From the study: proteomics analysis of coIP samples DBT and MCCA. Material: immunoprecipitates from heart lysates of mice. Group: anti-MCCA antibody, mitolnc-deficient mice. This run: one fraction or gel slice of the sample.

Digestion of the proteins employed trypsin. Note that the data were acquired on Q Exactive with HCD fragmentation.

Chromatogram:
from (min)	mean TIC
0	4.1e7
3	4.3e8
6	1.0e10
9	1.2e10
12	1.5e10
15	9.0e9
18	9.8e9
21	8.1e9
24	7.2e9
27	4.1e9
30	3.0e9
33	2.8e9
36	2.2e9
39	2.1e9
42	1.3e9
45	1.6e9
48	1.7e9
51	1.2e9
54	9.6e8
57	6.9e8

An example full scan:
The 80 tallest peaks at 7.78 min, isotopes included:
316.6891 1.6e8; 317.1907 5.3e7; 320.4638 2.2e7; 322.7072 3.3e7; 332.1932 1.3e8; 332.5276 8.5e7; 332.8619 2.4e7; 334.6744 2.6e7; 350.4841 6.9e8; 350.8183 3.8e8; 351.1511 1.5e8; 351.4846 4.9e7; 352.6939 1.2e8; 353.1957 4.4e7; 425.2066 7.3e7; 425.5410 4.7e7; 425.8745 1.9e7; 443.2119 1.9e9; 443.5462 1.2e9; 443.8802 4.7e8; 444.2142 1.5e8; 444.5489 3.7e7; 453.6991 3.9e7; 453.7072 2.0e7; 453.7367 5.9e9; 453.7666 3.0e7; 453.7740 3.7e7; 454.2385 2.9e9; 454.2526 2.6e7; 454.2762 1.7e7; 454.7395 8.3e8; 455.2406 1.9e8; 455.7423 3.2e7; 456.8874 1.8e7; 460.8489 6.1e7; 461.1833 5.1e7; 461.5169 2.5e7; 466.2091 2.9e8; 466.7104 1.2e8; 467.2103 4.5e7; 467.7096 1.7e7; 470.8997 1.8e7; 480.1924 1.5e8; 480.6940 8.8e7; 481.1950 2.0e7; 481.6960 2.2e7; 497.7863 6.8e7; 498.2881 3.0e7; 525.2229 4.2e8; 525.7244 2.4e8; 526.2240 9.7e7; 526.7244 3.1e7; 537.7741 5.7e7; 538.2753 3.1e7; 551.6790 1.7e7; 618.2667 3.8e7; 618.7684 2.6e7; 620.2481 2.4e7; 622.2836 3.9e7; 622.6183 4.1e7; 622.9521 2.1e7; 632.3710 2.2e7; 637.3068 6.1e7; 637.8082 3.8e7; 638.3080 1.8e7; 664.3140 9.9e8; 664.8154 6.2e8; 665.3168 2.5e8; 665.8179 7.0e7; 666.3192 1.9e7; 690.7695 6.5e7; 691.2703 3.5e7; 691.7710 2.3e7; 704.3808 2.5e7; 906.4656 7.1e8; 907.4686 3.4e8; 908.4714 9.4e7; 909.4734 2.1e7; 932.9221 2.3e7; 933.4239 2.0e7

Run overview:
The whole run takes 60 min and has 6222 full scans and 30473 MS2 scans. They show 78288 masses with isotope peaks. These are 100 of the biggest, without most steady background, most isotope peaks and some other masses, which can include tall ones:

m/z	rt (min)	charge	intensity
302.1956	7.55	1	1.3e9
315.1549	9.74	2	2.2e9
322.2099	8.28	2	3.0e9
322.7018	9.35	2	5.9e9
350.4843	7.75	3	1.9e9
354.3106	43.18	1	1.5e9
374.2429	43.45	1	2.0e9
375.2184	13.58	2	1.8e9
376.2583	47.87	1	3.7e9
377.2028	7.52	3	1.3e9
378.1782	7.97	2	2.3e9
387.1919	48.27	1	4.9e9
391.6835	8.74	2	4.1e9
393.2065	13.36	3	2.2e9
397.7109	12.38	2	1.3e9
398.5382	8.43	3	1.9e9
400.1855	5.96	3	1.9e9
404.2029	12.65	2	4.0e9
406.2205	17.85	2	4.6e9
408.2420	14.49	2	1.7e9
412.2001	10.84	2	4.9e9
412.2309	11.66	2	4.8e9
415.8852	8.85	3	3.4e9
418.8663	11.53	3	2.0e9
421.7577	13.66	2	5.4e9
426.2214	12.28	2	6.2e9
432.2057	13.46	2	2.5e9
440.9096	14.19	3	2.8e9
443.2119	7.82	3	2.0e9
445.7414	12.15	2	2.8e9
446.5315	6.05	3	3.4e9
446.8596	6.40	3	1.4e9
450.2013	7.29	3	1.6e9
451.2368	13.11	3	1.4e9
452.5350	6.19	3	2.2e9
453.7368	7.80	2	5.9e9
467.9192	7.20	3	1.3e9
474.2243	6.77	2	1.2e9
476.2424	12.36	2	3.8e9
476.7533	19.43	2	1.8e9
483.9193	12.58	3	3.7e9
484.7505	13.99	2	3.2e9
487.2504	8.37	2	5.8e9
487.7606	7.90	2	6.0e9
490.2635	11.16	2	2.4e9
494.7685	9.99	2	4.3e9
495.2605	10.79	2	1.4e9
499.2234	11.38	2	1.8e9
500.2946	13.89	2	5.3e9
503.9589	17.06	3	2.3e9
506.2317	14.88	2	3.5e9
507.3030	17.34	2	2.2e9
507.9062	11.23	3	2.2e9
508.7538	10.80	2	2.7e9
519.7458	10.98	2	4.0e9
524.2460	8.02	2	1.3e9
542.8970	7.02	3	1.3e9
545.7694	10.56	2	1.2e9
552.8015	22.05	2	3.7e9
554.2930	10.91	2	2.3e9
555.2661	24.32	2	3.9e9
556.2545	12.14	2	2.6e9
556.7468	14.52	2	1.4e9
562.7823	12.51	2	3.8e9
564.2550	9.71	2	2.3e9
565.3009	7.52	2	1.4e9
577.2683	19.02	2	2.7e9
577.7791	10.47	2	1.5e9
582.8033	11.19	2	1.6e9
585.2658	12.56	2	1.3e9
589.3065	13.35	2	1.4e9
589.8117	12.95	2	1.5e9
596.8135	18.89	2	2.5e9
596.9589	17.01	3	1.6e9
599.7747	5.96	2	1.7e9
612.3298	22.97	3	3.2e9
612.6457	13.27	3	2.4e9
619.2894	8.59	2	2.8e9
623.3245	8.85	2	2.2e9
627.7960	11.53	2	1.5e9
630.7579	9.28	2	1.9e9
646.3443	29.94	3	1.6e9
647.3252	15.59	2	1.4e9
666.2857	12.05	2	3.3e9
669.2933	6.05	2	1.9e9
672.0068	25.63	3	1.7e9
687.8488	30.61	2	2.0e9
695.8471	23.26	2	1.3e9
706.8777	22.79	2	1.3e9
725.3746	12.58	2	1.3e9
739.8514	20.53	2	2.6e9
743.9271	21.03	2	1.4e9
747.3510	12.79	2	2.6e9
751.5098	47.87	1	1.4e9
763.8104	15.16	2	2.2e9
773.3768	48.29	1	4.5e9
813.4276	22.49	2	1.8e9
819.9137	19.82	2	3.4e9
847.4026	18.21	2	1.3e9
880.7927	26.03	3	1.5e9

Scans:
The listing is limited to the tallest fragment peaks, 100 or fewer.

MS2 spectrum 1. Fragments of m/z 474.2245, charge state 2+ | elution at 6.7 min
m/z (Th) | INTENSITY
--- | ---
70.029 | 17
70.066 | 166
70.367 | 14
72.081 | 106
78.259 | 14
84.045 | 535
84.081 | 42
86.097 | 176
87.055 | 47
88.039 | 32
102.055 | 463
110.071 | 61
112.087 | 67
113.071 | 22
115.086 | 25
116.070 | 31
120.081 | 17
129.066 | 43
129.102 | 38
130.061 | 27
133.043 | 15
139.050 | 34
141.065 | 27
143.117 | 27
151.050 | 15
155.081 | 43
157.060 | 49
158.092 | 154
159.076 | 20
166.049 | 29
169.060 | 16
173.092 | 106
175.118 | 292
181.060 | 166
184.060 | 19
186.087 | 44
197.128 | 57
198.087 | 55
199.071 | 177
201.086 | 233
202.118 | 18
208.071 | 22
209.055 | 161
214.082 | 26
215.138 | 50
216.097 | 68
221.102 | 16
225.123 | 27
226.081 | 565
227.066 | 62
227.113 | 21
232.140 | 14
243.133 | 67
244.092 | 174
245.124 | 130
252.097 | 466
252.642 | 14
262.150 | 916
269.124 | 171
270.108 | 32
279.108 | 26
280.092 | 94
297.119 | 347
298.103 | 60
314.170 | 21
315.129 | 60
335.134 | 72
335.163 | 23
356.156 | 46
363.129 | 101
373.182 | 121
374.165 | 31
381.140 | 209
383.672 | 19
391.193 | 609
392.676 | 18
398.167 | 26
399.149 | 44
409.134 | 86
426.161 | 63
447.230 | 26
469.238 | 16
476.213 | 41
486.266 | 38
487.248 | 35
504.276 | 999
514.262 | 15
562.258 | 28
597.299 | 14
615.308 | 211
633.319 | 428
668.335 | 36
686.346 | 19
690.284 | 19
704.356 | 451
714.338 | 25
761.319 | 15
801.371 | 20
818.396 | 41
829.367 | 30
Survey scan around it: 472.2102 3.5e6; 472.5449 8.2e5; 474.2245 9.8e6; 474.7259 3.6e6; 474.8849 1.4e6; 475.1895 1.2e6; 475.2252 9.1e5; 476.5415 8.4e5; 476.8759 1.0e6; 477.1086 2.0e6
Putative peptide: ENAELESR
Confidence: 99%
Lower-ranked matches: n/a
Peak identities: 84.045 (imm E-H2O), 86.097 (imm L/I), 87.055 (imm N), 102.055 (a1), 112.087 (imm R-NH3), 158.092 (y1-NH3), 173.092 (int(AE-CO)), 175.118 (y1), 186.087 (int(NA)), 201.086 (int(AE)), 215.138 (int(EL-CO)), 216.097 (a2), 225.123 (int(EL-H2O)), 226.081 (b2-H2O), 227.066 (b2-NH3), 243.133 (int(EL)), 244.092 (b2), 245.124 (y2-NH3), 252.642 (y4(2+)), 262.150 (y2), 297.119 (b3-H2O), 298.103 (b3-NH3), 314.170 (int(AEL)), 315.129 (b3), 373.182 (y3-H2O), 374.165 (y3-NH3), 391.193 (y3), 426.161 (b4-H2O), 486.266 (y4-H2O), 487.248 (y4-NH3), 504.276 (y4), 615.308 (y5-H2O), 633.319 (y5), 686.346 (y6-H2O), 704.356 (y6), 801.371 (y7-NH3), 818.396 (y7)

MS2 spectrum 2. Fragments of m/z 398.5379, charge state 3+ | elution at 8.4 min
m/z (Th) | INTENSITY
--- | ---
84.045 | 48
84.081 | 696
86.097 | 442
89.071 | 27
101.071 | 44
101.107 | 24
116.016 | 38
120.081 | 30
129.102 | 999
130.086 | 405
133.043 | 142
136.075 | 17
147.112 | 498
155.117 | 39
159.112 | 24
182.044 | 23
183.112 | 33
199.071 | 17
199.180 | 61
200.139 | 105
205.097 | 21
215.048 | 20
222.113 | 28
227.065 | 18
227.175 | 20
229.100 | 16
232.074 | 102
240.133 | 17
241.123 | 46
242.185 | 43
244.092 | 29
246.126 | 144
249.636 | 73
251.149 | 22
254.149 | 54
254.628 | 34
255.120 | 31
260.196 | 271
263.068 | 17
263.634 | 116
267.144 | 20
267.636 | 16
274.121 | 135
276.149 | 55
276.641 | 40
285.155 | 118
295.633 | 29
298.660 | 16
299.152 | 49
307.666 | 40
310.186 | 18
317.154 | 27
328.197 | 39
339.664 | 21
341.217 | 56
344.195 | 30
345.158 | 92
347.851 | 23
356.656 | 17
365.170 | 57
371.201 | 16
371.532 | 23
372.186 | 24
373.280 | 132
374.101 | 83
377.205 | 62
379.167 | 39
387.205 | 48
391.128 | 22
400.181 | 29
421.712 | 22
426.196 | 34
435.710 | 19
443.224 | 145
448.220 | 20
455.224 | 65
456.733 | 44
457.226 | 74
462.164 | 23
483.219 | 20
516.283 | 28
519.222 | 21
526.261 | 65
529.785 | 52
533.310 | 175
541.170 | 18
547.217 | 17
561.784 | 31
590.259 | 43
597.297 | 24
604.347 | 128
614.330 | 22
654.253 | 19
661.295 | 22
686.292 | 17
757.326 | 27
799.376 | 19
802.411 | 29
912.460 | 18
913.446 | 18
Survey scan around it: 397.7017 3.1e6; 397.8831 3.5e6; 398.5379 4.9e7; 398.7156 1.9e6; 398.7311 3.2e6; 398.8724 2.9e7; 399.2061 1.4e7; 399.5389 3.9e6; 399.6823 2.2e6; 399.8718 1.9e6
Putative peptide: AKQDM[+15.9949]AC[+57.0215]LLK
Confidence: 99%
Lower-ranked matches: n/a
Peak identities: 84.045 (imm Q-NH3), 84.081 (imm K-NH3), 86.097 (imm L/I), 101.071 (imm Q), 101.107 (imm K), 129.102 (y1-H2O), 130.086 (y1-NH3), 133.043 (imm C(cam)), 147.112 (y1), 183.112 (b2-NH3), 200.139 (b2), 222.113 (b4(2+)), 242.185 (y2-H2O), 260.196 (y2), 295.633 (b5(2+)), 310.186 (b3-H2O), 328.197 (b3), 345.158 (int(AC[+57.0215]L)), 372.186 (int(KQD)), 373.280 (y3), 377.205 (parent-CH4SO(3+)), 387.205 (int(C[+57.0215]LL)), 391.128 (int(QDM[+15.9949])), 426.196 (b4-NH3), 443.224 (b4), 462.164 (int(QDM[+15.9949]A)), 516.283 (y4-NH3), 519.222 (int(KQDM[+15.9949])), 526.261 (b5-CH4SO), 529.785 (y9-CH4SO(2+)), 533.310 (y4), 561.784 (y9(2+)), 590.259 (b5), 597.297 (b6-CH4SO), 604.347 (y5), 661.295 (b6), 757.326 (b7-CH4SO), 802.411 (y7-CH4SO)

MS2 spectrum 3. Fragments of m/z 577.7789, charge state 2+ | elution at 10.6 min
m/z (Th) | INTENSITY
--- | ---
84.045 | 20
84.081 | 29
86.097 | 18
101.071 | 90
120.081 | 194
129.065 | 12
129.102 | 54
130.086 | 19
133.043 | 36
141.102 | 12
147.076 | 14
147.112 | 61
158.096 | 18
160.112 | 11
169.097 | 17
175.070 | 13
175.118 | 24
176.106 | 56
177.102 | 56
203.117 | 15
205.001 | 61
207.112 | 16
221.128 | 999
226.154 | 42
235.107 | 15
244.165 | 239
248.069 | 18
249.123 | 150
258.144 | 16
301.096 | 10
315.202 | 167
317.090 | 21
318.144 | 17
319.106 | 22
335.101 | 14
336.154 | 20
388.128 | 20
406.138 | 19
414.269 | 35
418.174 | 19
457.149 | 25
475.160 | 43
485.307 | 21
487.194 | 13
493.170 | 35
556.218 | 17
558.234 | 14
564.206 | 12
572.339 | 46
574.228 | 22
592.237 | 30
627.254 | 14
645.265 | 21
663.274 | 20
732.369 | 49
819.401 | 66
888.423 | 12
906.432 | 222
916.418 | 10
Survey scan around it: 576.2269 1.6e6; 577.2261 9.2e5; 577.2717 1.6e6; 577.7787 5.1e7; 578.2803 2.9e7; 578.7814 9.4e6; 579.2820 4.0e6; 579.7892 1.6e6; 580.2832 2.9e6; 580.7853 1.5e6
Putative peptide: TFSSC[+57.0215]SAVAPK
Confidence: 99%
Lower-ranked matches: n/a
Peak identities: 84.081 (imm K-NH3), 120.081 (imm F), 129.102 (y1-H2O), 130.086 (y1-NH3), 133.043 (imm C(cam)), 141.102 (int(AP-CO)), 147.076 (int(SS-CO)), 147.112 (y1), 169.097 (int(AP)), 175.070 (int(SS)), 207.112 (int(FS-CO)), 221.128 (a2), 226.154 (y2-H2O), 235.107 (int(FS)), 244.165 (y2), 248.069 (int(SC[+57.0215])), 249.123 (b2), 258.144 (int(SAV)), 301.096 (int(C[+57.0215]SA-H2O)), 315.202 (y3), 317.090 (int(SSC[+57.0215]-H2O)), 318.144 (b3-H2O), 319.106 (int(C[+57.0215]SA)), 335.101 (int(SSC[+57.0215])), 336.154 (b3), 406.138 (int(SC[+57.0215]SA)), 414.269 (y4), 418.174 (int(C[+57.0215]SAV)), 485.307 (y5), 572.339 (y6), 732.369 (y7), 819.401 (y8), 888.423 (y9-H2O), 906.432 (y9)

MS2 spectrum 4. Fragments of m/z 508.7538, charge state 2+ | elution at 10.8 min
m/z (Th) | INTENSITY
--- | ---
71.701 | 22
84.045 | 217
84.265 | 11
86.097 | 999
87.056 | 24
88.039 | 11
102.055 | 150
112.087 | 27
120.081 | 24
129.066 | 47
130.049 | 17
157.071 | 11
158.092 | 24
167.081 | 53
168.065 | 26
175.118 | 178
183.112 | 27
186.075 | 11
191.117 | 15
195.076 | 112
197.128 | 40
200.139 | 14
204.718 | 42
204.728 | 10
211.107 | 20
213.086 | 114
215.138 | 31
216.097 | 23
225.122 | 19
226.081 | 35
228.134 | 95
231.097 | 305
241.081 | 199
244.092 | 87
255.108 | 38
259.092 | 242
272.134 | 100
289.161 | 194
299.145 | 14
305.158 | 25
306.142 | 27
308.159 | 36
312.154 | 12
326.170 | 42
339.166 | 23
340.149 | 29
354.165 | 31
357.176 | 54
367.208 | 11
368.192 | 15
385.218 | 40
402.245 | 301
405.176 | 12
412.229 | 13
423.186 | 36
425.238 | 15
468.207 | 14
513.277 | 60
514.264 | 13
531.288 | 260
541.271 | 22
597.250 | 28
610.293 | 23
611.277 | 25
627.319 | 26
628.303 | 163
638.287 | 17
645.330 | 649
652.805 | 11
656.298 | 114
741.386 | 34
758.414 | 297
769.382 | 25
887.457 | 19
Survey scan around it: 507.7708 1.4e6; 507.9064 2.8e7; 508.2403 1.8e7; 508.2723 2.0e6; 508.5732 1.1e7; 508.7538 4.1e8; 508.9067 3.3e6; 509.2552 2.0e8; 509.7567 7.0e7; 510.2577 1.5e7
Putative peptide: EEINELNR
Confidence: 99%
Lower-ranked matches: n/a
Peak identities: 84.045 (imm E-H2O), 86.097 (imm L/I), 87.056 (imm N), 102.055 (a1), 112.087 (imm R-NH3), 158.092 (y1-NH3), 175.118 (y1), 200.139 (int(IN-CO)), 216.097 (int(NE-CO)), 226.081 (int(NE-H2O)), 228.134 (int(IN)), 231.097 (a2), 241.081 (b2-H2O), 244.092 (int(NE)), 259.092 (b2), 272.134 (y2-NH3), 289.161 (y2), 339.166 (int(EIN-H2O)), 354.165 (b3-H2O), 357.176 (int(EIN)), 385.218 (y3-NH3), 402.245 (y3), 468.207 (b4-H2O), 513.277 (y4-H2O), 514.264 (y4-NH3), 531.288 (y4), 597.250 (b5-H2O), 627.319 (y5-H2O), 628.303 (y5-NH3), 645.330 (y5), 741.386 (y6-NH3), 758.414 (y6), 887.457 (y7)

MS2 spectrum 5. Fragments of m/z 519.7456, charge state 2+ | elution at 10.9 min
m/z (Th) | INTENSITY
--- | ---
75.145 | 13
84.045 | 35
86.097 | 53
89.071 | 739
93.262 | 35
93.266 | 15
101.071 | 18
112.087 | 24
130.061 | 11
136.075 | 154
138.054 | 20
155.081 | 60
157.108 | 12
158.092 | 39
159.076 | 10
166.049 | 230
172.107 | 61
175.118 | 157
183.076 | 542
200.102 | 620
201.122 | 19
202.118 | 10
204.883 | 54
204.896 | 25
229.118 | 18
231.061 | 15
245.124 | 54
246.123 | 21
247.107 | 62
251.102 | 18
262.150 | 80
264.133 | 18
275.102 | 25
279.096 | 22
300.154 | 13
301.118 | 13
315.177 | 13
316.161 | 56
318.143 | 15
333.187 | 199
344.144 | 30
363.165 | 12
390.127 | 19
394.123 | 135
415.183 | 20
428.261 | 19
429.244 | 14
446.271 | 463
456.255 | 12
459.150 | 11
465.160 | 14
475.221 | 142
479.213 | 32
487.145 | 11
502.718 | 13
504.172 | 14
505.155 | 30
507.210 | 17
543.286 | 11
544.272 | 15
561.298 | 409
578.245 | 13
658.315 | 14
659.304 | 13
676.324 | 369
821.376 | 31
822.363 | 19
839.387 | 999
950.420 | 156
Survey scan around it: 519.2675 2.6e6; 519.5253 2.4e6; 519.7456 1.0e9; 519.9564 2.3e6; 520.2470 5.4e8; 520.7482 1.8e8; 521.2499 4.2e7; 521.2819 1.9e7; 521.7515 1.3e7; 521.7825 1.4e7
Putative peptide: AQYDDIASR
Confidence: 99%
Lower-ranked matches: n/a
Peak identities: 84.045 (imm Q-NH3), 86.097 (imm L/I), 101.071 (imm Q), 112.087 (imm R-NH3), 136.075 (imm Y), 157.108 (y1-H2O), 158.092 (y1-NH3), 159.076 (int(AS)), 172.107 (a2), 175.118 (y1), 183.076 (b2-NH3), 200.102 (b2), 201.122 (int(DI-CO)), 229.118 (int(DI)), 231.061 (int(DD)), 245.124 (y2-NH3), 251.102 (int(YD-CO)), 262.150 (y2), 279.096 (int(YD)), 300.154 (int(DIA)), 315.177 (y3-H2O), 316.161 (y3-NH3), 333.187 (y3), 344.144 (int(DDI)), 363.165 (b3), 394.123 (int(YDD)), 415.183 (int(DDIA)), 428.261 (y4-H2O), 429.244 (y4-NH3), 446.271 (y4), 475.221 (y8-H2O(2+)), 507.210 (int(YDDI)), 543.286 (y5-H2O), 544.272 (y5-NH3), 561.298 (y5), 658.315 (y6-H2O), 659.304 (y6-NH3), 676.324 (y6), 821.376 (y7-H2O), 822.363 (y7-NH3), 839.387 (y7), 950.420 (y8-NH3)

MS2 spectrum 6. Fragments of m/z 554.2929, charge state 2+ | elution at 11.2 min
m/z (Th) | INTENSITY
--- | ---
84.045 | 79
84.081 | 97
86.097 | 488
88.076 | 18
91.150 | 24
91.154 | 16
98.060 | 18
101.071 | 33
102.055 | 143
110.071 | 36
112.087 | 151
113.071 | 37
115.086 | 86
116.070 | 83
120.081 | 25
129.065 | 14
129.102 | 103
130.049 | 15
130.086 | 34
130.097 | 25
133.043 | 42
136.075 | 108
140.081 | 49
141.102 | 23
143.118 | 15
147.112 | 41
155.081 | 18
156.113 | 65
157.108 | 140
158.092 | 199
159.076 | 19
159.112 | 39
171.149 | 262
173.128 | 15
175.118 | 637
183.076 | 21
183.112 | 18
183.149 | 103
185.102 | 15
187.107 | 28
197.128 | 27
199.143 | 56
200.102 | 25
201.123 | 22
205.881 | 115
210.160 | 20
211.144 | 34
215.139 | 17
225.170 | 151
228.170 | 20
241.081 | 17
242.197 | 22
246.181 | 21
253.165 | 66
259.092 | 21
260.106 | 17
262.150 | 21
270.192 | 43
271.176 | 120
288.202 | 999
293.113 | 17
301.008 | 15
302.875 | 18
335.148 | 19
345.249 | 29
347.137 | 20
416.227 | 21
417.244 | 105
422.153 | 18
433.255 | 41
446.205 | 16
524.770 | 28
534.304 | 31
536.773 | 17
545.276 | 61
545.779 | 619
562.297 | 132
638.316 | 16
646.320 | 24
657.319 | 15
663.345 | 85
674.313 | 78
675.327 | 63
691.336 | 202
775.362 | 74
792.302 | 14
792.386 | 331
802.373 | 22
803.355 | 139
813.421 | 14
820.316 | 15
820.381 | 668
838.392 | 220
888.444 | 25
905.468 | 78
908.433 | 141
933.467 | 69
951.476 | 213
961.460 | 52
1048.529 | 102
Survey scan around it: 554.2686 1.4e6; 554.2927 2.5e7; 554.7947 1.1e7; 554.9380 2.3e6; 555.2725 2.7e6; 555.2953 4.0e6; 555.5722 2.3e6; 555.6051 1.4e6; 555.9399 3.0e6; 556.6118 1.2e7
Putative peptide: RLYEEEIR
Confidence: 99%
Lower-ranked matches: n/a
Peak identities: 84.045 (imm E-H2O), 86.097 (imm L/I), 102.055 (imm E), 112.087 (imm R-NH3), 136.075 (imm Y), 157.108 (y1-H2O), 158.092 (y1-NH3), 175.118 (y1), 241.081 (int(EE-H2O)), 242.197 (a2), 253.165 (b2-NH3), 259.092 (int(EE)), 270.192 (b2), 271.176 (y2-NH3), 288.202 (y2), 293.113 (int(YE)), 416.227 (b3-NH3), 417.244 (y3), 422.153 (int(YEE)), 433.255 (b3), 534.304 (a4), 545.779 (parent-NH3(2+)), 562.297 (b4), 657.319 (y5-H2O), 663.345 (a5), 674.313 (b5-NH3), 675.327 (y5), 691.336 (b5), 792.386 (a6), 802.373 (b6-H2O), 803.355 (b6-NH3), 820.381 (b6), 838.392 (y6), 905.468 (a7), 933.467 (b7), 951.476 (y7)

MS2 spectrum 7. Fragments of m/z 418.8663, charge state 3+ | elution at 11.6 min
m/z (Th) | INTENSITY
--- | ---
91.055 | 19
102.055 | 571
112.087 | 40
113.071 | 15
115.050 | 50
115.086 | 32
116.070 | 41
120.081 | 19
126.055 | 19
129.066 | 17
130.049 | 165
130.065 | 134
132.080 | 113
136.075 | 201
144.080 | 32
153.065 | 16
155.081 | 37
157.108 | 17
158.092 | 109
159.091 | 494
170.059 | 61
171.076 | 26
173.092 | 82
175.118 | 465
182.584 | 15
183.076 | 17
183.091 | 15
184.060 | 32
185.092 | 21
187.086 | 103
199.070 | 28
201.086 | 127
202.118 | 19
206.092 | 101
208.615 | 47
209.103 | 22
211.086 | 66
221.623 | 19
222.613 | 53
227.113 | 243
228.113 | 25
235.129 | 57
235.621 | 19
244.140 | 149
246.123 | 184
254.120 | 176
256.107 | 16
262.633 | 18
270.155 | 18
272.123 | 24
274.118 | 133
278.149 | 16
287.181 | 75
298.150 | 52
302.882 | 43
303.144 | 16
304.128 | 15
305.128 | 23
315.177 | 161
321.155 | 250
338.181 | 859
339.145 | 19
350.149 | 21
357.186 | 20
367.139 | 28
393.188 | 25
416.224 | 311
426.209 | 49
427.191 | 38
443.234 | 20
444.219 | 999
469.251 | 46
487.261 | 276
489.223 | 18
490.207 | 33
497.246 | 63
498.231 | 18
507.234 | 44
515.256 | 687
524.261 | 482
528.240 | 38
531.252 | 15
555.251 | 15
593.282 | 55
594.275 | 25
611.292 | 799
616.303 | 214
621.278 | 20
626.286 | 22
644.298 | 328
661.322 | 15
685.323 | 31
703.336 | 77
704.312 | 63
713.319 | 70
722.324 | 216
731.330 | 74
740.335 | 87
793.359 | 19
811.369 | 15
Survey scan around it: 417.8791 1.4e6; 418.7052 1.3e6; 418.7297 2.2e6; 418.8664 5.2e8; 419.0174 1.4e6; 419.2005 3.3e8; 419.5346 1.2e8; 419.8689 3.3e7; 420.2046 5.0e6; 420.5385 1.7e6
Putative peptide: SRAEAESWYR
Confidence: 99%
Lower-ranked matches: n/a
Peak identities: 102.055 (imm E), 112.087 (imm R-NH3), 136.075 (imm Y), 157.108 (y1-H2O), 158.092 (b3(2+)), 159.091 (imm W), 173.092 (int(AE-CO)), 175.118 (y1), 183.076 (int(AE-H2O)), 201.086 (int(AE)), 222.613 (b4(2+)), 227.113 (b2-NH3), 244.140 (b2), 246.123 (int(SW-CO)), 254.120 (y3-NH3(2+)), 256.107 (int(SW-H2O)), 262.633 (y3(2+)), 272.123 (int(AEA)), 274.118 (int(SW)), 287.181 (a3), 298.150 (b3-NH3), 315.177 (b3), 321.155 (y2-NH3), 338.181 (y2), 350.149 (int(WY)), 357.186 (int(RAE)), 416.224 (a4), 426.209 (b4-H2O), 427.191 (b4-NH3), 444.219 (b4), 487.261 (a5), 497.246 (b5-H2O), 498.231 (b5-NH3), 507.234 (y3-NH3), 515.256 (b5), 524.261 (y3), 593.282 (y4-H2O), 611.292 (y4), 616.303 (a6), 626.286 (b6-H2O), 644.298 (b6), 703.336 (a7), 713.319 (b7-H2O), 722.324 (y5-H2O), 731.330 (b7), 740.335 (y5), 793.359 (y6-H2O), 811.369 (y6)

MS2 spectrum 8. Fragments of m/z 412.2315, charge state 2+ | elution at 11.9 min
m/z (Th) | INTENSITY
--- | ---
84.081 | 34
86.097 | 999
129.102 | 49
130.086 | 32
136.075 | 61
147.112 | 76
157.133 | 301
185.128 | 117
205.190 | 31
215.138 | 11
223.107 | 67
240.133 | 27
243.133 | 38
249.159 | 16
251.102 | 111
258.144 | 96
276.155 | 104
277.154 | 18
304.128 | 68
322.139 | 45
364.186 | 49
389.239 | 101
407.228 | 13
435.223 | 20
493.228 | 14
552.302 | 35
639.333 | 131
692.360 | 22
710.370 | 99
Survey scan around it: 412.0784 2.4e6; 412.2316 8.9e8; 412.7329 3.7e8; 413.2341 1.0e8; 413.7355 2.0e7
Putative peptide: LASYLEK
Confidence: 99%
Lower-ranked matches: n/a
Peak identities: 84.081 (imm K-NH3), 86.097 (imm L/I), 129.102 (y1-H2O), 130.086 (y1-NH3), 136.075 (imm Y), 147.112 (y1), 157.133 (a2), 185.128 (b2), 215.138 (int(LE-CO)), 223.107 (int(SY-CO)), 243.133 (int(LE)), 249.159 (int(YL-CO)), 251.102 (int(SY)), 258.144 (y2-H2O), 276.155 (y2), 277.154 (int(YL)), 304.128 (int(ASY-H2O)), 322.139 (int(ASY)), 364.186 (int(SYL)), 389.239 (y3), 407.228 (a4), 435.223 (b4), 493.228 (int(SYLE)), 552.302 (y4), 639.333 (y5), 692.360 (y6-H2O), 710.370 (y6)

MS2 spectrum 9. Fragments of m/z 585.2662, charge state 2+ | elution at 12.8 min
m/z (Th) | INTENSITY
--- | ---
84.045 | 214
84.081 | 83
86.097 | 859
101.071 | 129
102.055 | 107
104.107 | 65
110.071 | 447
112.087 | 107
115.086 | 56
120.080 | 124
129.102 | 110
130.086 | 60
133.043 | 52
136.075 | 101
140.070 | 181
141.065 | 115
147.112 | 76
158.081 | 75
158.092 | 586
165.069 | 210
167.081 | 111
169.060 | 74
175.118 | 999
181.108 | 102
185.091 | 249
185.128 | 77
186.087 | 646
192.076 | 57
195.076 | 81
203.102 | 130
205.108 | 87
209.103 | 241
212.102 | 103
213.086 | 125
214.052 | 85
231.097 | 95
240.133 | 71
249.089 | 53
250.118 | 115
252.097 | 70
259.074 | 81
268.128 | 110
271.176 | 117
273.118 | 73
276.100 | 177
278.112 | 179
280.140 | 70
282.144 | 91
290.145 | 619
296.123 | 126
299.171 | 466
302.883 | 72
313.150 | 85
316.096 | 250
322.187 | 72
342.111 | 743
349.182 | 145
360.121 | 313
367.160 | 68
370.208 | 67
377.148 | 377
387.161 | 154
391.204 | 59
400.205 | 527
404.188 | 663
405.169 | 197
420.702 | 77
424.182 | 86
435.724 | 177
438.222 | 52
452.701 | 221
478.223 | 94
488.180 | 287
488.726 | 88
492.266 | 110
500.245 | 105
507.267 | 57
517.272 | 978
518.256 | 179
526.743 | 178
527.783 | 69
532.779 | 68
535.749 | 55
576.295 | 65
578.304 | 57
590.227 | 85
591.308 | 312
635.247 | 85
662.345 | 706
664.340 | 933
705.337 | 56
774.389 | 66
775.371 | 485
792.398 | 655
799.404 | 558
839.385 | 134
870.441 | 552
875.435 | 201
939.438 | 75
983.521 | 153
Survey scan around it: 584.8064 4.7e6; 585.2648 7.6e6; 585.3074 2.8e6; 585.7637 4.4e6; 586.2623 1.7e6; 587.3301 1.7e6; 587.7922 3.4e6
Putative peptide: ETM[+15.9949]QFLNDR
Confidence: 99%
Lower-ranked matches: n/a
Peak identities: 84.045 (imm E-H2O), 86.097 (imm L/I), 101.071 (imm Q), 102.055 (a1), 112.087 (imm R-NH3), 120.080 (imm F), 158.092 (y1-NH3), 175.118 (y1), 203.102 (a2), 213.086 (b2-H2O), 231.097 (b2), 249.089 (int(TM[+15.9949])), 273.118 (y2-NH3), 276.100 (int(M[+15.9949]Q)), 290.145 (y2), 360.121 (b3-H2O), 377.148 (int(TM[+15.9949]Q)), 387.161 (y3-NH3), 404.188 (y3), 488.180 (b4-H2O), 500.245 (y4-NH3), 517.272 (y4), 635.247 (b5-H2O), 664.340 (y5), 774.389 (y6-H2O), 775.371 (y6-NH3), 792.398 (y6), 875.435 (y7-CH4SO), 939.438 (y7)

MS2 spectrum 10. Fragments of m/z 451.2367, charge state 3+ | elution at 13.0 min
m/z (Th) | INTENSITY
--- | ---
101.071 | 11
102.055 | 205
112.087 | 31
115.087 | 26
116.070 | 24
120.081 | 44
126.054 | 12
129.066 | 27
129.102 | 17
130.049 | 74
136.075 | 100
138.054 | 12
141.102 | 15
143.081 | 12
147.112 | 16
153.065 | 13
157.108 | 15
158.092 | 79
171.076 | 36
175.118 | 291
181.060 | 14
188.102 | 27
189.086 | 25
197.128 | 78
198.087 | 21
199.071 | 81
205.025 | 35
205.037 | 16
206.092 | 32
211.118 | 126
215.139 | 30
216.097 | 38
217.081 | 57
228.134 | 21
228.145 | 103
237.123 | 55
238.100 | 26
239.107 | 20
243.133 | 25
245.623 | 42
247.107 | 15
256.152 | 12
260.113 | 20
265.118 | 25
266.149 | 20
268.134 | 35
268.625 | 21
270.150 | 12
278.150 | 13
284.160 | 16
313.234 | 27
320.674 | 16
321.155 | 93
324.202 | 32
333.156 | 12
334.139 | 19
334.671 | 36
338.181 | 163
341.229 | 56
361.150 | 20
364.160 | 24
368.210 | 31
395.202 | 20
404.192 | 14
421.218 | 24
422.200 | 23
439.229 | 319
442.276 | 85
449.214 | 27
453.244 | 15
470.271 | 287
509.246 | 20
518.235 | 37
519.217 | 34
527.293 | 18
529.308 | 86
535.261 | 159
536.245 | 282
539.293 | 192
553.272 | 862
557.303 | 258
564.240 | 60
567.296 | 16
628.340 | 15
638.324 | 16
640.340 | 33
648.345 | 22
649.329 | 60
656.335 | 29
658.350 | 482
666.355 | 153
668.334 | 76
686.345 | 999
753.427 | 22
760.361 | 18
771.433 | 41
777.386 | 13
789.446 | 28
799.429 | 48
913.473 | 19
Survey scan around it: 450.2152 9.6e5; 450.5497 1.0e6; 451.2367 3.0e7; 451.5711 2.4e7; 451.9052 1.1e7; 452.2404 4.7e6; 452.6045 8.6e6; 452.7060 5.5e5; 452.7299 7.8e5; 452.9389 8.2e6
Putative peptide: ARLESEINTYR
Confidence: 75%
Lower-ranked matches: n/a
Peak identities: 102.055 (imm E), 112.087 (imm R-NH3), 136.075 (imm Y), 157.108 (y1-H2O), 158.092 (y1-NH3), 175.118 (y1), 188.102 (int(NT-CO)), 189.086 (int(ES-CO)), 198.087 (int(NT-H2O)), 199.071 (int(ES-H2O)), 211.118 (b2-NH3), 215.139 (int(LE-CO)), 216.097 (int(NT)), 217.081 (int(ES)), 228.134 (int(IN)), 228.145 (b2), 237.123 (int(TY-CO)), 243.133 (int(LE)), 247.107 (int(TY-H2O)), 265.118 (int(TY)), 268.134 (y4-H2O(2+)), 268.625 (y4-NH3(2+)), 270.150 (b5-H2O(2+)), 313.234 (a3), 321.155 (y2-NH3), 324.202 (b3-NH3), 334.671 (b6-H2O(2+)), 338.181 (y2), 341.229 (b3), 421.218 (y3-H2O), 422.200 (y3-NH3), 439.229 (y3), 442.276 (a4), 453.244 (b4-NH3), 470.271 (b4), 529.308 (a5), 535.261 (y4-H2O), 536.245 (y4-NH3), 539.293 (b5-H2O), 553.272 (y4), 557.303 (b5), 648.345 (y5-H2O), 649.329 (y5-NH3), 658.350 (a6), 666.355 (y5), 668.334 (b6-H2O), 686.345 (b6), 771.433 (a7), 777.386 (y6-H2O), 799.429 (b7), 913.473 (b8)

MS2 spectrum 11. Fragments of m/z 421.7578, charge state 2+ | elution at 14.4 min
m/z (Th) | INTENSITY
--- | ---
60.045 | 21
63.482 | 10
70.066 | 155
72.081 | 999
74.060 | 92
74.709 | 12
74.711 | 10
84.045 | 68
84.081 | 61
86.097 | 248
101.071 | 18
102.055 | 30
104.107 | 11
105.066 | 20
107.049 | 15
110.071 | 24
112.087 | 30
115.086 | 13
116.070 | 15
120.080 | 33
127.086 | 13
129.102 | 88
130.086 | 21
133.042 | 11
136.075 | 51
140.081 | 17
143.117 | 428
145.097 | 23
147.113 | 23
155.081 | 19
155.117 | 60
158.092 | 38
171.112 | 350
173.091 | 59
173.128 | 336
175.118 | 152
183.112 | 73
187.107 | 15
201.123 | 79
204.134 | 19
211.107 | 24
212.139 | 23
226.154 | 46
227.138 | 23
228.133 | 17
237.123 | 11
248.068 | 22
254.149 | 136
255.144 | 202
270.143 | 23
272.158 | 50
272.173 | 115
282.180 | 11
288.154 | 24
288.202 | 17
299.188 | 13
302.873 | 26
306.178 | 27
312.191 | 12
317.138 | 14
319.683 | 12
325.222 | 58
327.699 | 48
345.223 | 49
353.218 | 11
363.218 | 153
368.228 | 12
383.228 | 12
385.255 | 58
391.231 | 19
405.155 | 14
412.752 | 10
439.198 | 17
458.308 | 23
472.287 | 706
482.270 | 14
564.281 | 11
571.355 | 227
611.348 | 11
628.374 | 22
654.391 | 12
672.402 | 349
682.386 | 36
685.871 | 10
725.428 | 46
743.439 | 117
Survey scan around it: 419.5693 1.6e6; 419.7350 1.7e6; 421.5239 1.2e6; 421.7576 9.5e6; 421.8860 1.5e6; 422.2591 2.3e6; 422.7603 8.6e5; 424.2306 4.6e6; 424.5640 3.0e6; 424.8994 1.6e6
Putative peptide: VATVSLPR
Confidence: 99%
Lower-ranked matches: n/a
Protein: Trypsin (P00761, Sus scrofa), a common contaminant
Peak identities: 60.045 (imm S), 70.066 (imm P), 72.081 (imm V), 74.060 (imm T), 86.097 (imm L/I), 112.087 (imm R-NH3), 143.117 (a2), 145.097 (int(AT-CO)), 155.081 (int(AT-H2O)), 158.092 (y1-NH3), 171.112 (b2), 173.091 (int(AT)), 173.128 (int(TV-CO)), 175.118 (y1), 183.112 (int(TV-H2O)), 187.107 (int(VS)), 201.123 (int(TV)), 228.133 (y4-NH3(2+)), 254.149 (b3-H2O), 255.144 (y2-NH3), 270.143 (int(TVS-H2O)), 272.158 (b3), 272.173 (y2), 288.154 (int(TVS)), 327.699 (y6-H2O(2+)), 353.218 (b4-H2O), 363.218 (y7-H2O(2+)), 368.228 (y3-NH3), 385.255 (y3), 412.752 (parent-H2O(2+)), 472.287 (y4), 654.391 (y6-H2O), 672.402 (y6), 725.428 (y7-H2O), 743.439 (y7)

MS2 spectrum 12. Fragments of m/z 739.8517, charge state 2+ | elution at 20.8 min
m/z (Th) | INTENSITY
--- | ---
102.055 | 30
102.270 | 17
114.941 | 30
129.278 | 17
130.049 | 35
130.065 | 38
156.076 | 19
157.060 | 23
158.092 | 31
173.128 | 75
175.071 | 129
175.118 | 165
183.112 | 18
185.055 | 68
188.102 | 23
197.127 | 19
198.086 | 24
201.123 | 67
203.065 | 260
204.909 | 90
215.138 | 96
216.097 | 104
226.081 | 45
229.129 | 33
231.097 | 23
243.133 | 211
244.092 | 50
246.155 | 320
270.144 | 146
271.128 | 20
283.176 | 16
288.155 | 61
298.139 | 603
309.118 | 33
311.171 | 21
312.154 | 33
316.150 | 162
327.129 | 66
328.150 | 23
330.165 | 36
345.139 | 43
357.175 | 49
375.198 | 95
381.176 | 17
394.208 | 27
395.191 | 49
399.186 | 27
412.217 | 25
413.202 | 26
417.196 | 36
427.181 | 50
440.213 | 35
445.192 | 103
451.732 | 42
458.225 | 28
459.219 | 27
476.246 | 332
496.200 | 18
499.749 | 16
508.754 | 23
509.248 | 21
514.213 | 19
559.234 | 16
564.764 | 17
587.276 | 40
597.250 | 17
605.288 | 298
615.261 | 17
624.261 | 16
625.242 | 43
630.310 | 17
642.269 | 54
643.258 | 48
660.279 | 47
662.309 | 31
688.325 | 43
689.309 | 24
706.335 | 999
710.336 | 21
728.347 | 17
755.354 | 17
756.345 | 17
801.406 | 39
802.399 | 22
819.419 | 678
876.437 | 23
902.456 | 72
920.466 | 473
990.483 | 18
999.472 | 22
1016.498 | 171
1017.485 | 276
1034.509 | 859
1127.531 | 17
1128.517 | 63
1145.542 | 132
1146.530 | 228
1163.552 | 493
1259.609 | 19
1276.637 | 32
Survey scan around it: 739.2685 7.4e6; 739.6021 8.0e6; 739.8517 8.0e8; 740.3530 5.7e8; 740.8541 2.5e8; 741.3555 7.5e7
Putative peptide: DSLENTLTETEAR
Confidence: 99%
Lower-ranked matches: n/a
Peak identities: 102.055 (imm E), 158.092 (y1-NH3), 173.128 (int(SL-CO)), 175.071 (a2), 175.118 (y1), 183.112 (int(SL-H2O)), 185.055 (b2-H2O), 188.102 (int(NT-CO)), 197.127 (int(TL-H2O)), 198.086 (int(NT-H2O)), 201.123 (int(SL)), 203.065 (b2), 215.138 (int(TL)), 216.097 (int(NT)), 226.081 (int(EN-H2O)), 229.129 (y2-NH3), 231.097 (int(TE)), 243.133 (int(LE)), 244.092 (int(EN)), 246.155 (y2), 288.155 (a3), 298.139 (b3-H2O), 312.154 (int(SLE-H2O)), 316.150 (b3), 327.129 (int(ENT-H2O)), 330.165 (int(SLE)), 345.139 (int(ENT)), 357.175 (int(LEN)), 375.198 (y3), 417.196 (a4), 427.181 (b4-H2O), 445.192 (b4), 451.732 (y8-H2O(2+)), 458.225 (int(LENT)), 459.219 (y4-NH3), 476.246 (y4), 508.754 (y9-H2O(2+)), 509.248 (y9-NH3(2+)), 559.234 (b5), 587.276 (y5-H2O), 605.288 (y5), 630.310 (y11-NH3(2+)), 642.269 (b6-H2O), 643.258 (b6-NH3), 660.279 (b6), 688.325 (y6-H2O), 689.309 (y6-NH3), 706.335 (y6), 755.354 (b7-H2O), 756.345 (b7-NH3), 801.406 (y7-H2O), 802.399 (y7-NH3), 819.419 (y7), 902.456 (y8-H2O), 920.466 (y8), 1016.498 (y9-H2O), 1017.485 (y9-NH3), 1034.509 (y9), 1145.542 (y10-H2O), 1146.530 (y10-NH3), 1163.552 (y10), 1259.609 (y11-NH3), 1276.637 (y11)

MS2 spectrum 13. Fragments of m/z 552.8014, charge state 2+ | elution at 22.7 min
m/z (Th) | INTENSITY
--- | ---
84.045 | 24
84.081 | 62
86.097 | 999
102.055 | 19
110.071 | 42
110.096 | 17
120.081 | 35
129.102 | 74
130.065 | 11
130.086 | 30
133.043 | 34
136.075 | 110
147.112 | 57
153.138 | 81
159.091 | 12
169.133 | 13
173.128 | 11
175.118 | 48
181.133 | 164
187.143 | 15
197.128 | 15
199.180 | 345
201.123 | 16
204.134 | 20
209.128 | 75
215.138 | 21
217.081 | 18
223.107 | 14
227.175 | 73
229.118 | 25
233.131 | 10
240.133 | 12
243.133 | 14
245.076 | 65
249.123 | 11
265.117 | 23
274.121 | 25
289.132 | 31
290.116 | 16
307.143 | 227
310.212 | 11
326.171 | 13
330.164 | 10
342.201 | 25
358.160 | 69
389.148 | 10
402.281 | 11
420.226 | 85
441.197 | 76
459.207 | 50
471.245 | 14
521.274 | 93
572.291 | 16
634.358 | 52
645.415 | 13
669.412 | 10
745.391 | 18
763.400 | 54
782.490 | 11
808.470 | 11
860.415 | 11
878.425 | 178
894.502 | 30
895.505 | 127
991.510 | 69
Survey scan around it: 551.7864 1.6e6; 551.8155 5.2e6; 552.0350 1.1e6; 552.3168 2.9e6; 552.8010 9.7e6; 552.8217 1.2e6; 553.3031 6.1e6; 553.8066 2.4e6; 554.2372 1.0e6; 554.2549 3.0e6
Putative peptide: ILDELTLC[+57.0215]K
Confidence: 99%
Lower-ranked matches: n/a
Peak identities: 84.045 (imm E-H2O), 84.081 (imm K-NH3), 86.097 (imm L/I), 102.055 (imm E), 129.102 (y1-H2O), 130.086 (y1-NH3), 133.043 (imm C(cam)), 147.112 (y1), 187.143 (int(LT-CO)), 197.128 (int(LT-H2O)), 199.180 (a2), 201.123 (int(LD-CO)), 215.138 (int(LT)), 217.081 (int(DE-CO)), 227.175 (b2), 229.118 (int(LD)), 243.133 (int(EL)), 245.076 (int(DE)), 274.121 (int(LC[+57.0215])), 289.132 (y2-H2O), 290.116 (y2-NH3), 307.143 (y2), 342.201 (b3), 358.160 (int(LDE)), 420.226 (y3), 459.207 (int(DELT)), 471.245 (b4), 521.274 (y4), 634.358 (y5), 745.391 (y6-H2O), 763.400 (y6), 860.415 (y7-H2O), 878.425 (y7), 991.510 (y8)

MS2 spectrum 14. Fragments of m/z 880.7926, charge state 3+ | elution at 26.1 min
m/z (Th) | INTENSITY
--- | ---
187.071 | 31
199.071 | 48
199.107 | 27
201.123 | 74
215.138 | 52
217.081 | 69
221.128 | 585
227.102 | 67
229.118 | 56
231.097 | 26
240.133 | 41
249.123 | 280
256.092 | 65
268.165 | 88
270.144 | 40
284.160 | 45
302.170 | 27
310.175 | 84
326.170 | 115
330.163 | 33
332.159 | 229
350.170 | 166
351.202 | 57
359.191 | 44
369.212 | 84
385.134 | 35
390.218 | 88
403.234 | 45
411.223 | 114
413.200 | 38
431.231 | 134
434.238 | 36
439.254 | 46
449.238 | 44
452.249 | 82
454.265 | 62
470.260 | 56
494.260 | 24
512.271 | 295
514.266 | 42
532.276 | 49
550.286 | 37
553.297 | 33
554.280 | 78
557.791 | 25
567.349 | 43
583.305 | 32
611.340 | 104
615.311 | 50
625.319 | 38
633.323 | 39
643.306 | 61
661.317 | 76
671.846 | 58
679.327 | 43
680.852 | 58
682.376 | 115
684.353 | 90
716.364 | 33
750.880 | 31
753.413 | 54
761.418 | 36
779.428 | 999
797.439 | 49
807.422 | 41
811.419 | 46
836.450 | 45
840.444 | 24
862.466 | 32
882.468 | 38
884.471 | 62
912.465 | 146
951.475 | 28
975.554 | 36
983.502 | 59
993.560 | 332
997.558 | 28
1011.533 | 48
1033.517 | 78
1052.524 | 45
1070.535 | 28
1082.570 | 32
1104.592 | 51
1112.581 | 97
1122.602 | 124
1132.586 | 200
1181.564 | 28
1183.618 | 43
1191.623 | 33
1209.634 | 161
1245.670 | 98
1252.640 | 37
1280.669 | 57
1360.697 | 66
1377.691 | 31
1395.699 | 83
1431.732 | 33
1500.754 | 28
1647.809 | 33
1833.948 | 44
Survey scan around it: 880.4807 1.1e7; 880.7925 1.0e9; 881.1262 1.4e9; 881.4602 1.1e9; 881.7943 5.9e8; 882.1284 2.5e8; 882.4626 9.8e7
Putative peptide: TFTVTEKPEVIDASELTPAVTTYK
Confidence: 99%
Lower-ranked matches: n/a
Protein: Immunoglobulin G-binding protein G (spg, P06654, Streptococcus sp.), a common contaminant
Peak identities: 187.071 (int(DA)), 199.071 (int(SE-H2O)), 199.107 (int(TP)), 201.123 (int(TV)), 215.138 (int(LT)), 217.081 (int(SE)), 221.128 (a2), 227.102 (int(PE)), 229.118 (int(EV)), 231.097 (int(TE)), 249.123 (b2), 268.165 (int(PAV)), 270.144 (int(TPA)), 284.160 (int(TVT-H2O)), 302.170 (int(TVT)), 310.175 (y2), 326.170 (int(PEV)), 330.163 (int(VTE)), 332.159 (b3-H2O), 350.170 (b3), 359.191 (int(TEK)), 369.212 (int(TPAV)), 390.218 (y7(2+)), 411.223 (y3), 431.231 (b4-H2O), 439.254 (int(PEVI)), 449.238 (b4), 454.265 (int(KPEV)), 470.260 (int(PAVTT)), 494.260 (y4-H2O), 512.271 (y4), 532.276 (b5-H2O), 550.286 (b5), 554.280 (int(PEVID)), 557.791 (b10-H2O(2+)), 611.340 (y5), 625.319 (int(PEVIDA)), 633.323 (int(PAVTTY)), 661.317 (b6-H2O), 671.846 (b12-H2O(2+)), 679.327 (b6), 680.852 (b12(2+)), 682.376 (y6), 716.364 (b13(2+)), 750.880 (b14-H2O(2+)), 761.418 (y7-H2O), 779.428 (y7), 807.422 (b7), 862.466 (y8-H2O), 975.554 (y9-H2O), 993.560 (y9), 1033.517 (b9), 1104.592 (y10-H2O), 1122.602 (y10), 1132.586 (b10), 1191.623 (y11-H2O), 1209.634 (y11), 1245.670 (b11), 1280.669 (y12), 1360.697 (b12), 1377.691 (y13-H2O), 1395.699 (y13), 1431.732 (b13), 1500.754 (b14-H2O), 1647.809 (b15), 1833.948 (y17)

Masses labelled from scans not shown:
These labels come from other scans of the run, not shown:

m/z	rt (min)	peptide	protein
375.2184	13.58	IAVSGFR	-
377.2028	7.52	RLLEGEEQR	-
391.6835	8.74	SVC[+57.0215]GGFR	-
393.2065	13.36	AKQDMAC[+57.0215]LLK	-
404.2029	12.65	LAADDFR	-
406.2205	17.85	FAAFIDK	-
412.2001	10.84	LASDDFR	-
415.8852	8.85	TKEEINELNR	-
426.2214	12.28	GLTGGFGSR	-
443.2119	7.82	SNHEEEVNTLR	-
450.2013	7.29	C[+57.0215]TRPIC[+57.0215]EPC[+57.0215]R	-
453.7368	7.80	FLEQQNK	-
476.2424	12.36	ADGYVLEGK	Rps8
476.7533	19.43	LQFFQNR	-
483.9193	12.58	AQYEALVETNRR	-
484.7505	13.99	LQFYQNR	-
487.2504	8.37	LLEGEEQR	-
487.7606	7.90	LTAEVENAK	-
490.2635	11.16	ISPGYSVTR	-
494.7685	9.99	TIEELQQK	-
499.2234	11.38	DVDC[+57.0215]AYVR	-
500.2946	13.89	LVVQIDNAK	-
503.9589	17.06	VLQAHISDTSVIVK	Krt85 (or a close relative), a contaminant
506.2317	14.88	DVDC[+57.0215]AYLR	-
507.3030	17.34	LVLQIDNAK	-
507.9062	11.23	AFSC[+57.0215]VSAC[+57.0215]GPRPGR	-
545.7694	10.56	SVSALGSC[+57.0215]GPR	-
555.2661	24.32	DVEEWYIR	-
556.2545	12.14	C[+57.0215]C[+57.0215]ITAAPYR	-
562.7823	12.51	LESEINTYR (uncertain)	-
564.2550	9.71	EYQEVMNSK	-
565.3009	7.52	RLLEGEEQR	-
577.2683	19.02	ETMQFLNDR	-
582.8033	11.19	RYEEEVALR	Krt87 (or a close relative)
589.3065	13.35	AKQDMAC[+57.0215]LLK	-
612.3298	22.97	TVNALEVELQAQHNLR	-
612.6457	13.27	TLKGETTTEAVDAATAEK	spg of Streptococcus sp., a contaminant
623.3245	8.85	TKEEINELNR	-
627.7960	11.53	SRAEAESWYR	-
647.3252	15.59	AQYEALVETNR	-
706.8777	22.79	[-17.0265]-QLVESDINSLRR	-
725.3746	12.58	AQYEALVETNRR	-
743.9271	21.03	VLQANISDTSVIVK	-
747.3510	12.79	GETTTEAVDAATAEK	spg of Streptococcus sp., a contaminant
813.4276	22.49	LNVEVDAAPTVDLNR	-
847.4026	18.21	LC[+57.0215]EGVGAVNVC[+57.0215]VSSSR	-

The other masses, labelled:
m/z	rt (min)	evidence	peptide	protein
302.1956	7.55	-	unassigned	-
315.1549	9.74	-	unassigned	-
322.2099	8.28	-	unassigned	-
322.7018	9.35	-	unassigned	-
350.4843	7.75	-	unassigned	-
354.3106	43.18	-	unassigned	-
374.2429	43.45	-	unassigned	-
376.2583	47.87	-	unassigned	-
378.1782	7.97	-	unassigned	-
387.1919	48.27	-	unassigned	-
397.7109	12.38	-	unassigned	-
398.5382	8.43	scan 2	AKQDM[+15.9949]AC[+57.0215]LLK	-
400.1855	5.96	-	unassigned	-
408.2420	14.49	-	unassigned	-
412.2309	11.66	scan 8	LASYLEK	-
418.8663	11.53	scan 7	SRAEAESWYR	-
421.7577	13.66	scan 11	VATVSLPR	Trypsin (P00761) of Sus scrofa, a contaminant
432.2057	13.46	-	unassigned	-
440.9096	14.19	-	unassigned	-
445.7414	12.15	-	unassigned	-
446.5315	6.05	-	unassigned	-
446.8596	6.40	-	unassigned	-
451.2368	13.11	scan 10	ARLESEINTYR (uncertain)	-
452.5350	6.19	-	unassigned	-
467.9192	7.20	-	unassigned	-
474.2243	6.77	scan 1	ENAELESR	-
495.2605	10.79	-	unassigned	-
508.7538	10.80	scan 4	EEINELNR	-
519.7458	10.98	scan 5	AQYDDIASR	-
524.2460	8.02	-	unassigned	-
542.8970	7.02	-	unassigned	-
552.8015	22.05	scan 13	ILDELTLC[+57.0215]K	-
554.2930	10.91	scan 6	RLYEEEIR	-
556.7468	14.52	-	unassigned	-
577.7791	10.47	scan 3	TFSSC[+57.0215]SAVAPK	-
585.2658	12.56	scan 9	ETM[+15.9949]QFLNDR	-
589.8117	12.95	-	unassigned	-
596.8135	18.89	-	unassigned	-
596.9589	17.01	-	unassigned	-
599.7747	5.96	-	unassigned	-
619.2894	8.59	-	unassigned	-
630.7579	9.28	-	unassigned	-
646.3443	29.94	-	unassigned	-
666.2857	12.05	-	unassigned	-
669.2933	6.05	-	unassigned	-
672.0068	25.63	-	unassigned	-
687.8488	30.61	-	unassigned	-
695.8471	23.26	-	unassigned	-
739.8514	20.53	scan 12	DSLENTLTETEAR	-
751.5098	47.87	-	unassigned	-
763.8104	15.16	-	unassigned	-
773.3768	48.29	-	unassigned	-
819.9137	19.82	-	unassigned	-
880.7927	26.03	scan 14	TFTVTEKPEVIDASELTPAVTTYK	spg of Streptococcus sp., a contaminant

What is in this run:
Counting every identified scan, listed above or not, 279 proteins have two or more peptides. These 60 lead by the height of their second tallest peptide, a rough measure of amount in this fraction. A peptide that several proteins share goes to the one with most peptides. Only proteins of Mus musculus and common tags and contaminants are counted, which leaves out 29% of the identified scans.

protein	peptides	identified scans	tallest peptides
Immunoglobulin G-binding protein G (spg, P06654, Streptococcus sp.), a common contaminant	46	181	2.6e9 2.4e9 1.5e9
Keratin, type II cuticular Hb5 (Krt85, Q9Z2T6), a common contaminant	6	74	2.3e9 7.4e8 2.7e7
Keratin, type II cytoskeletal 1 (KRT1, P04264, Homo sapiens), a common contaminant	52	149	8.8e8 6.7e8 6.2e8
Keratin, type I cytoskeletal 10 (KRT10, P13645, Homo sapiens), a common contaminant	38	98	1.1e9 5.3e8 3.7e8
Myosin-6 (Myh6, Q02566)	151	379	5.1e8 4.9e8 4.2e8
Histone H4 (H4c1, P62806)	13	33	6.2e8 4.8e8 3.0e8
Histone H3.1 (H3c1, P68433)	7	15	4.6e8 4.3e8 9.3e7
Histone H2B type 1-C/E/G (H2bc4, Q6ZWY9) (or a close relative)	9	19	4.2e8 3.6e8 2.5e8
Keratin, type II cytoskeletal 2 epidermal (KRT2, P35908, Homo sapiens), a common contaminant	38	73	2.3e8 2.1e8 2.0e8
Keratin, type I cytoskeletal 9 (KRT9, P35527, Homo sapiens), a common contaminant	28	69	3.5e8 2.1e8 1.4e8
Albumin (ALB, P02769, Bos taurus), a common contaminant	40	73	3.9e8 1.9e8 1.2e8
Histone H2A type 2-A (Hist2h2aa1, Q6GSS7) (or a close relative)	8	10	1.8e8 1.8e8 3.6e7
ADP/ATP translocase 1 (Slc25a4, P48962)	18	28	2.3e8 1.7e8 1.0e8
Keratin, type II cuticular 87 (Krt87, Q6IMF0)	3	14	1.6e9 1.7e8 1.5e8
Trypsin (P00761, Sus scrofa), a common contaminant	8	26	5.4e9 1.1e8 4.7e7
Elongation factor 1-alpha 1 (Eef1a1, P10126)	13	23	9.2e7 8.8e7 7.0e7
Titin (Ttn, A2ASS6)	871	1087	7.8e7 7.8e7 6.6e7
Methylcrotonoyl-CoA carboxylase subunit alpha, mitochondrial (Mccc1, Q99MR8)	35	58	8.5e7 7.8e7 7.2e7
Leucine-rich repeat-containing protein 15 (Lrrc15, Q80X72)	2	3	9.7e7 6.8e7
Desmoplakin (Dsp, E9Q557)	88	106	8.1e7 6.4e7 6.2e7
14-3-3 protein sigma (Sfn, O70456)	17	30	8.0e7 6.3e7 5.9e7
Ubiquitin-ribosomal protein eS31 fusion protein (Rps27a, P62983)	5	7	7.6e7 6.3e7 3.8e7
Keratin, type I cuticular Ha2 (Krt32, Q62168), a common contaminant	6	12	9.1e7 6.2e7 5.8e7
Junction plakoglobin (Jup, Q02257)	31	43	6.3e7 5.4e7 3.7e7
ATP synthase F(1) complex subunit alpha, mitochondrial (Atp5f1a, Q03265)	19	23	5.4e7 5.2e7 3.2e7
Desmoglein-4 (Dsg4, Q7TMD7)	8	11	8.1e7 5.2e7 4.8e7
Actin, cytoplasmic 2 (Actg1, P63260) (or a close relative)	19	30	1.9e8 5.1e7 4.9e7
Histone H1.2 (H1-2, P15864)	5	6	1.1e8 3.9e7 3.6e7
Tubulin beta-4B chain (Tubb4b, P68372)	20	31	4.2e7 3.8e7 2.2e7
Sarcoplasmic/endoplasmic reticulum calcium ATPase 2 (Atp2a2, O55143)	30	43	6.8e7 3.6e7 3.2e7
Tubulin alpha-1B chain (Tuba1b, P05213) (or a close relative)	17	27	4.9e7 3.5e7 3.2e7
Obscurin (Obscn, A2AAJ9)	22	25	6.2e7 3.5e7 2.1e7
Dual specificity protein phosphatase 14 (Dusp14, Q9JLY7)	5	9	6.1e7 3.5e7 2.4e7
Selenium-binding protein 2 (Selenbp2, Q63836)	8	9	5.3e7 3.4e7 3.1e7
Keratin, type I cytoskeletal 14 (KRT14, P02533, Homo sapiens), a common contaminant	11	14	3.6e7 3.3e7 2.7e7
Keratin, type II cuticular Hb2 (Krt82, Q99M74), a common contaminant	2	3	9.6e7 3.3e7
Myosin-7B (Myh7b, A2AQP0)	2	3	8.4e8 3.3e7
Myosin-9 (Myh9, Q8VDD5)	63	85	3.4e7 3.1e7 3.0e7
Basement membrane-specific heparan sulfate proteoglycan core protein (Hspg2, Q05793)	72	87	7.4e7 3.0e7 2.9e7
Collagen alpha-1(IV) chain (Col4a1, P02463)	6	9	6.2e7 3.0e7 1.6e7
Keratin, type II cuticular Hb4 (Krt84, Q99M73), a common contaminant	7	10	6.1e7 2.9e7 2.7e7
Collagen alpha-1(I) chain (Col1a1, P11087)	15	16	3.6e7 2.8e7 2.1e7
Keratin-associated protein 6-5 (Krtap6-5, Q925H3), a common contaminant	4	10	3.0e7 2.8e7 2.0e7
Collagen alpha-1(III) chain (Col3a1, P08121)	14	15	9.6e7 2.6e7 2.6e7
Small ribosomal subunit protein uS4 (Rps9, Q6ZWN5)	10	13	3.9e7 2.5e7 1.6e7
Peptidyl-prolyl cis-trans isomerase A (Ppia, P17742)	6	7	3.0e7 2.5e7 1.8e7
Spectrin alpha chain, non-erythrocytic 1 (Sptan1, P16546)	50	57	2.3e7 2.2e7 2.1e7
Keratin, type II cytoskeletal 5 (KRT5, P13647, Homo sapiens), a common contaminant	15	18	8.4e7 2.2e7 2.0e7
Elongation factor 2 (Eef2, P58252)	14	17	2.4e7 2.2e7 1.5e7
Heterogeneous nuclear ribonucleoprotein U (Hnrnpu, Q8VEK3)	10	12	2.3e7 2.2e7 1.7e7
Heat shock cognate 71 kDa protein (Hspa8, P63017)	13	17	2.2e7 2.1e7 1.8e7
Glyceraldehyde-3-phosphate dehydrogenase (Gapdh, P16858)	6	7	4.7e7 2.1e7 2.1e7
Laminin subunit alpha-2 (Lama2, Q60675)	31	32	2.9e7 2.0e7 1.8e7
Casein kinase I isoform epsilon (Csnk1e, Q9JMK2)	9	11	2.0e7 1.9e7 1.9e7
Tubulin beta-2A chain (Tubb2a, Q7TMM9)	5	6	2.7e7 1.9e7 1.2e7
Plectin (Plec, Q9QXS1)	73	78	1.8e7 1.8e7 1.8e7
Plakophilin-3 (Pkp3, Q9QY23)	12	13	3.7e7 1.8e7 1.2e7
Large ribosomal subunit protein eL18 (Rpl18, P35980)	4	4	1.9e7 1.8e7 1.1e7
Trifunctional enzyme subunit alpha, mitochondrial (Hadha, Q8BMS1)	18	20	2.9e7 1.7e7 1.5e7
Peroxiredoxin-6 (Prdx6, O08709)	7	8	1.8e7 1.7e7 1.4e7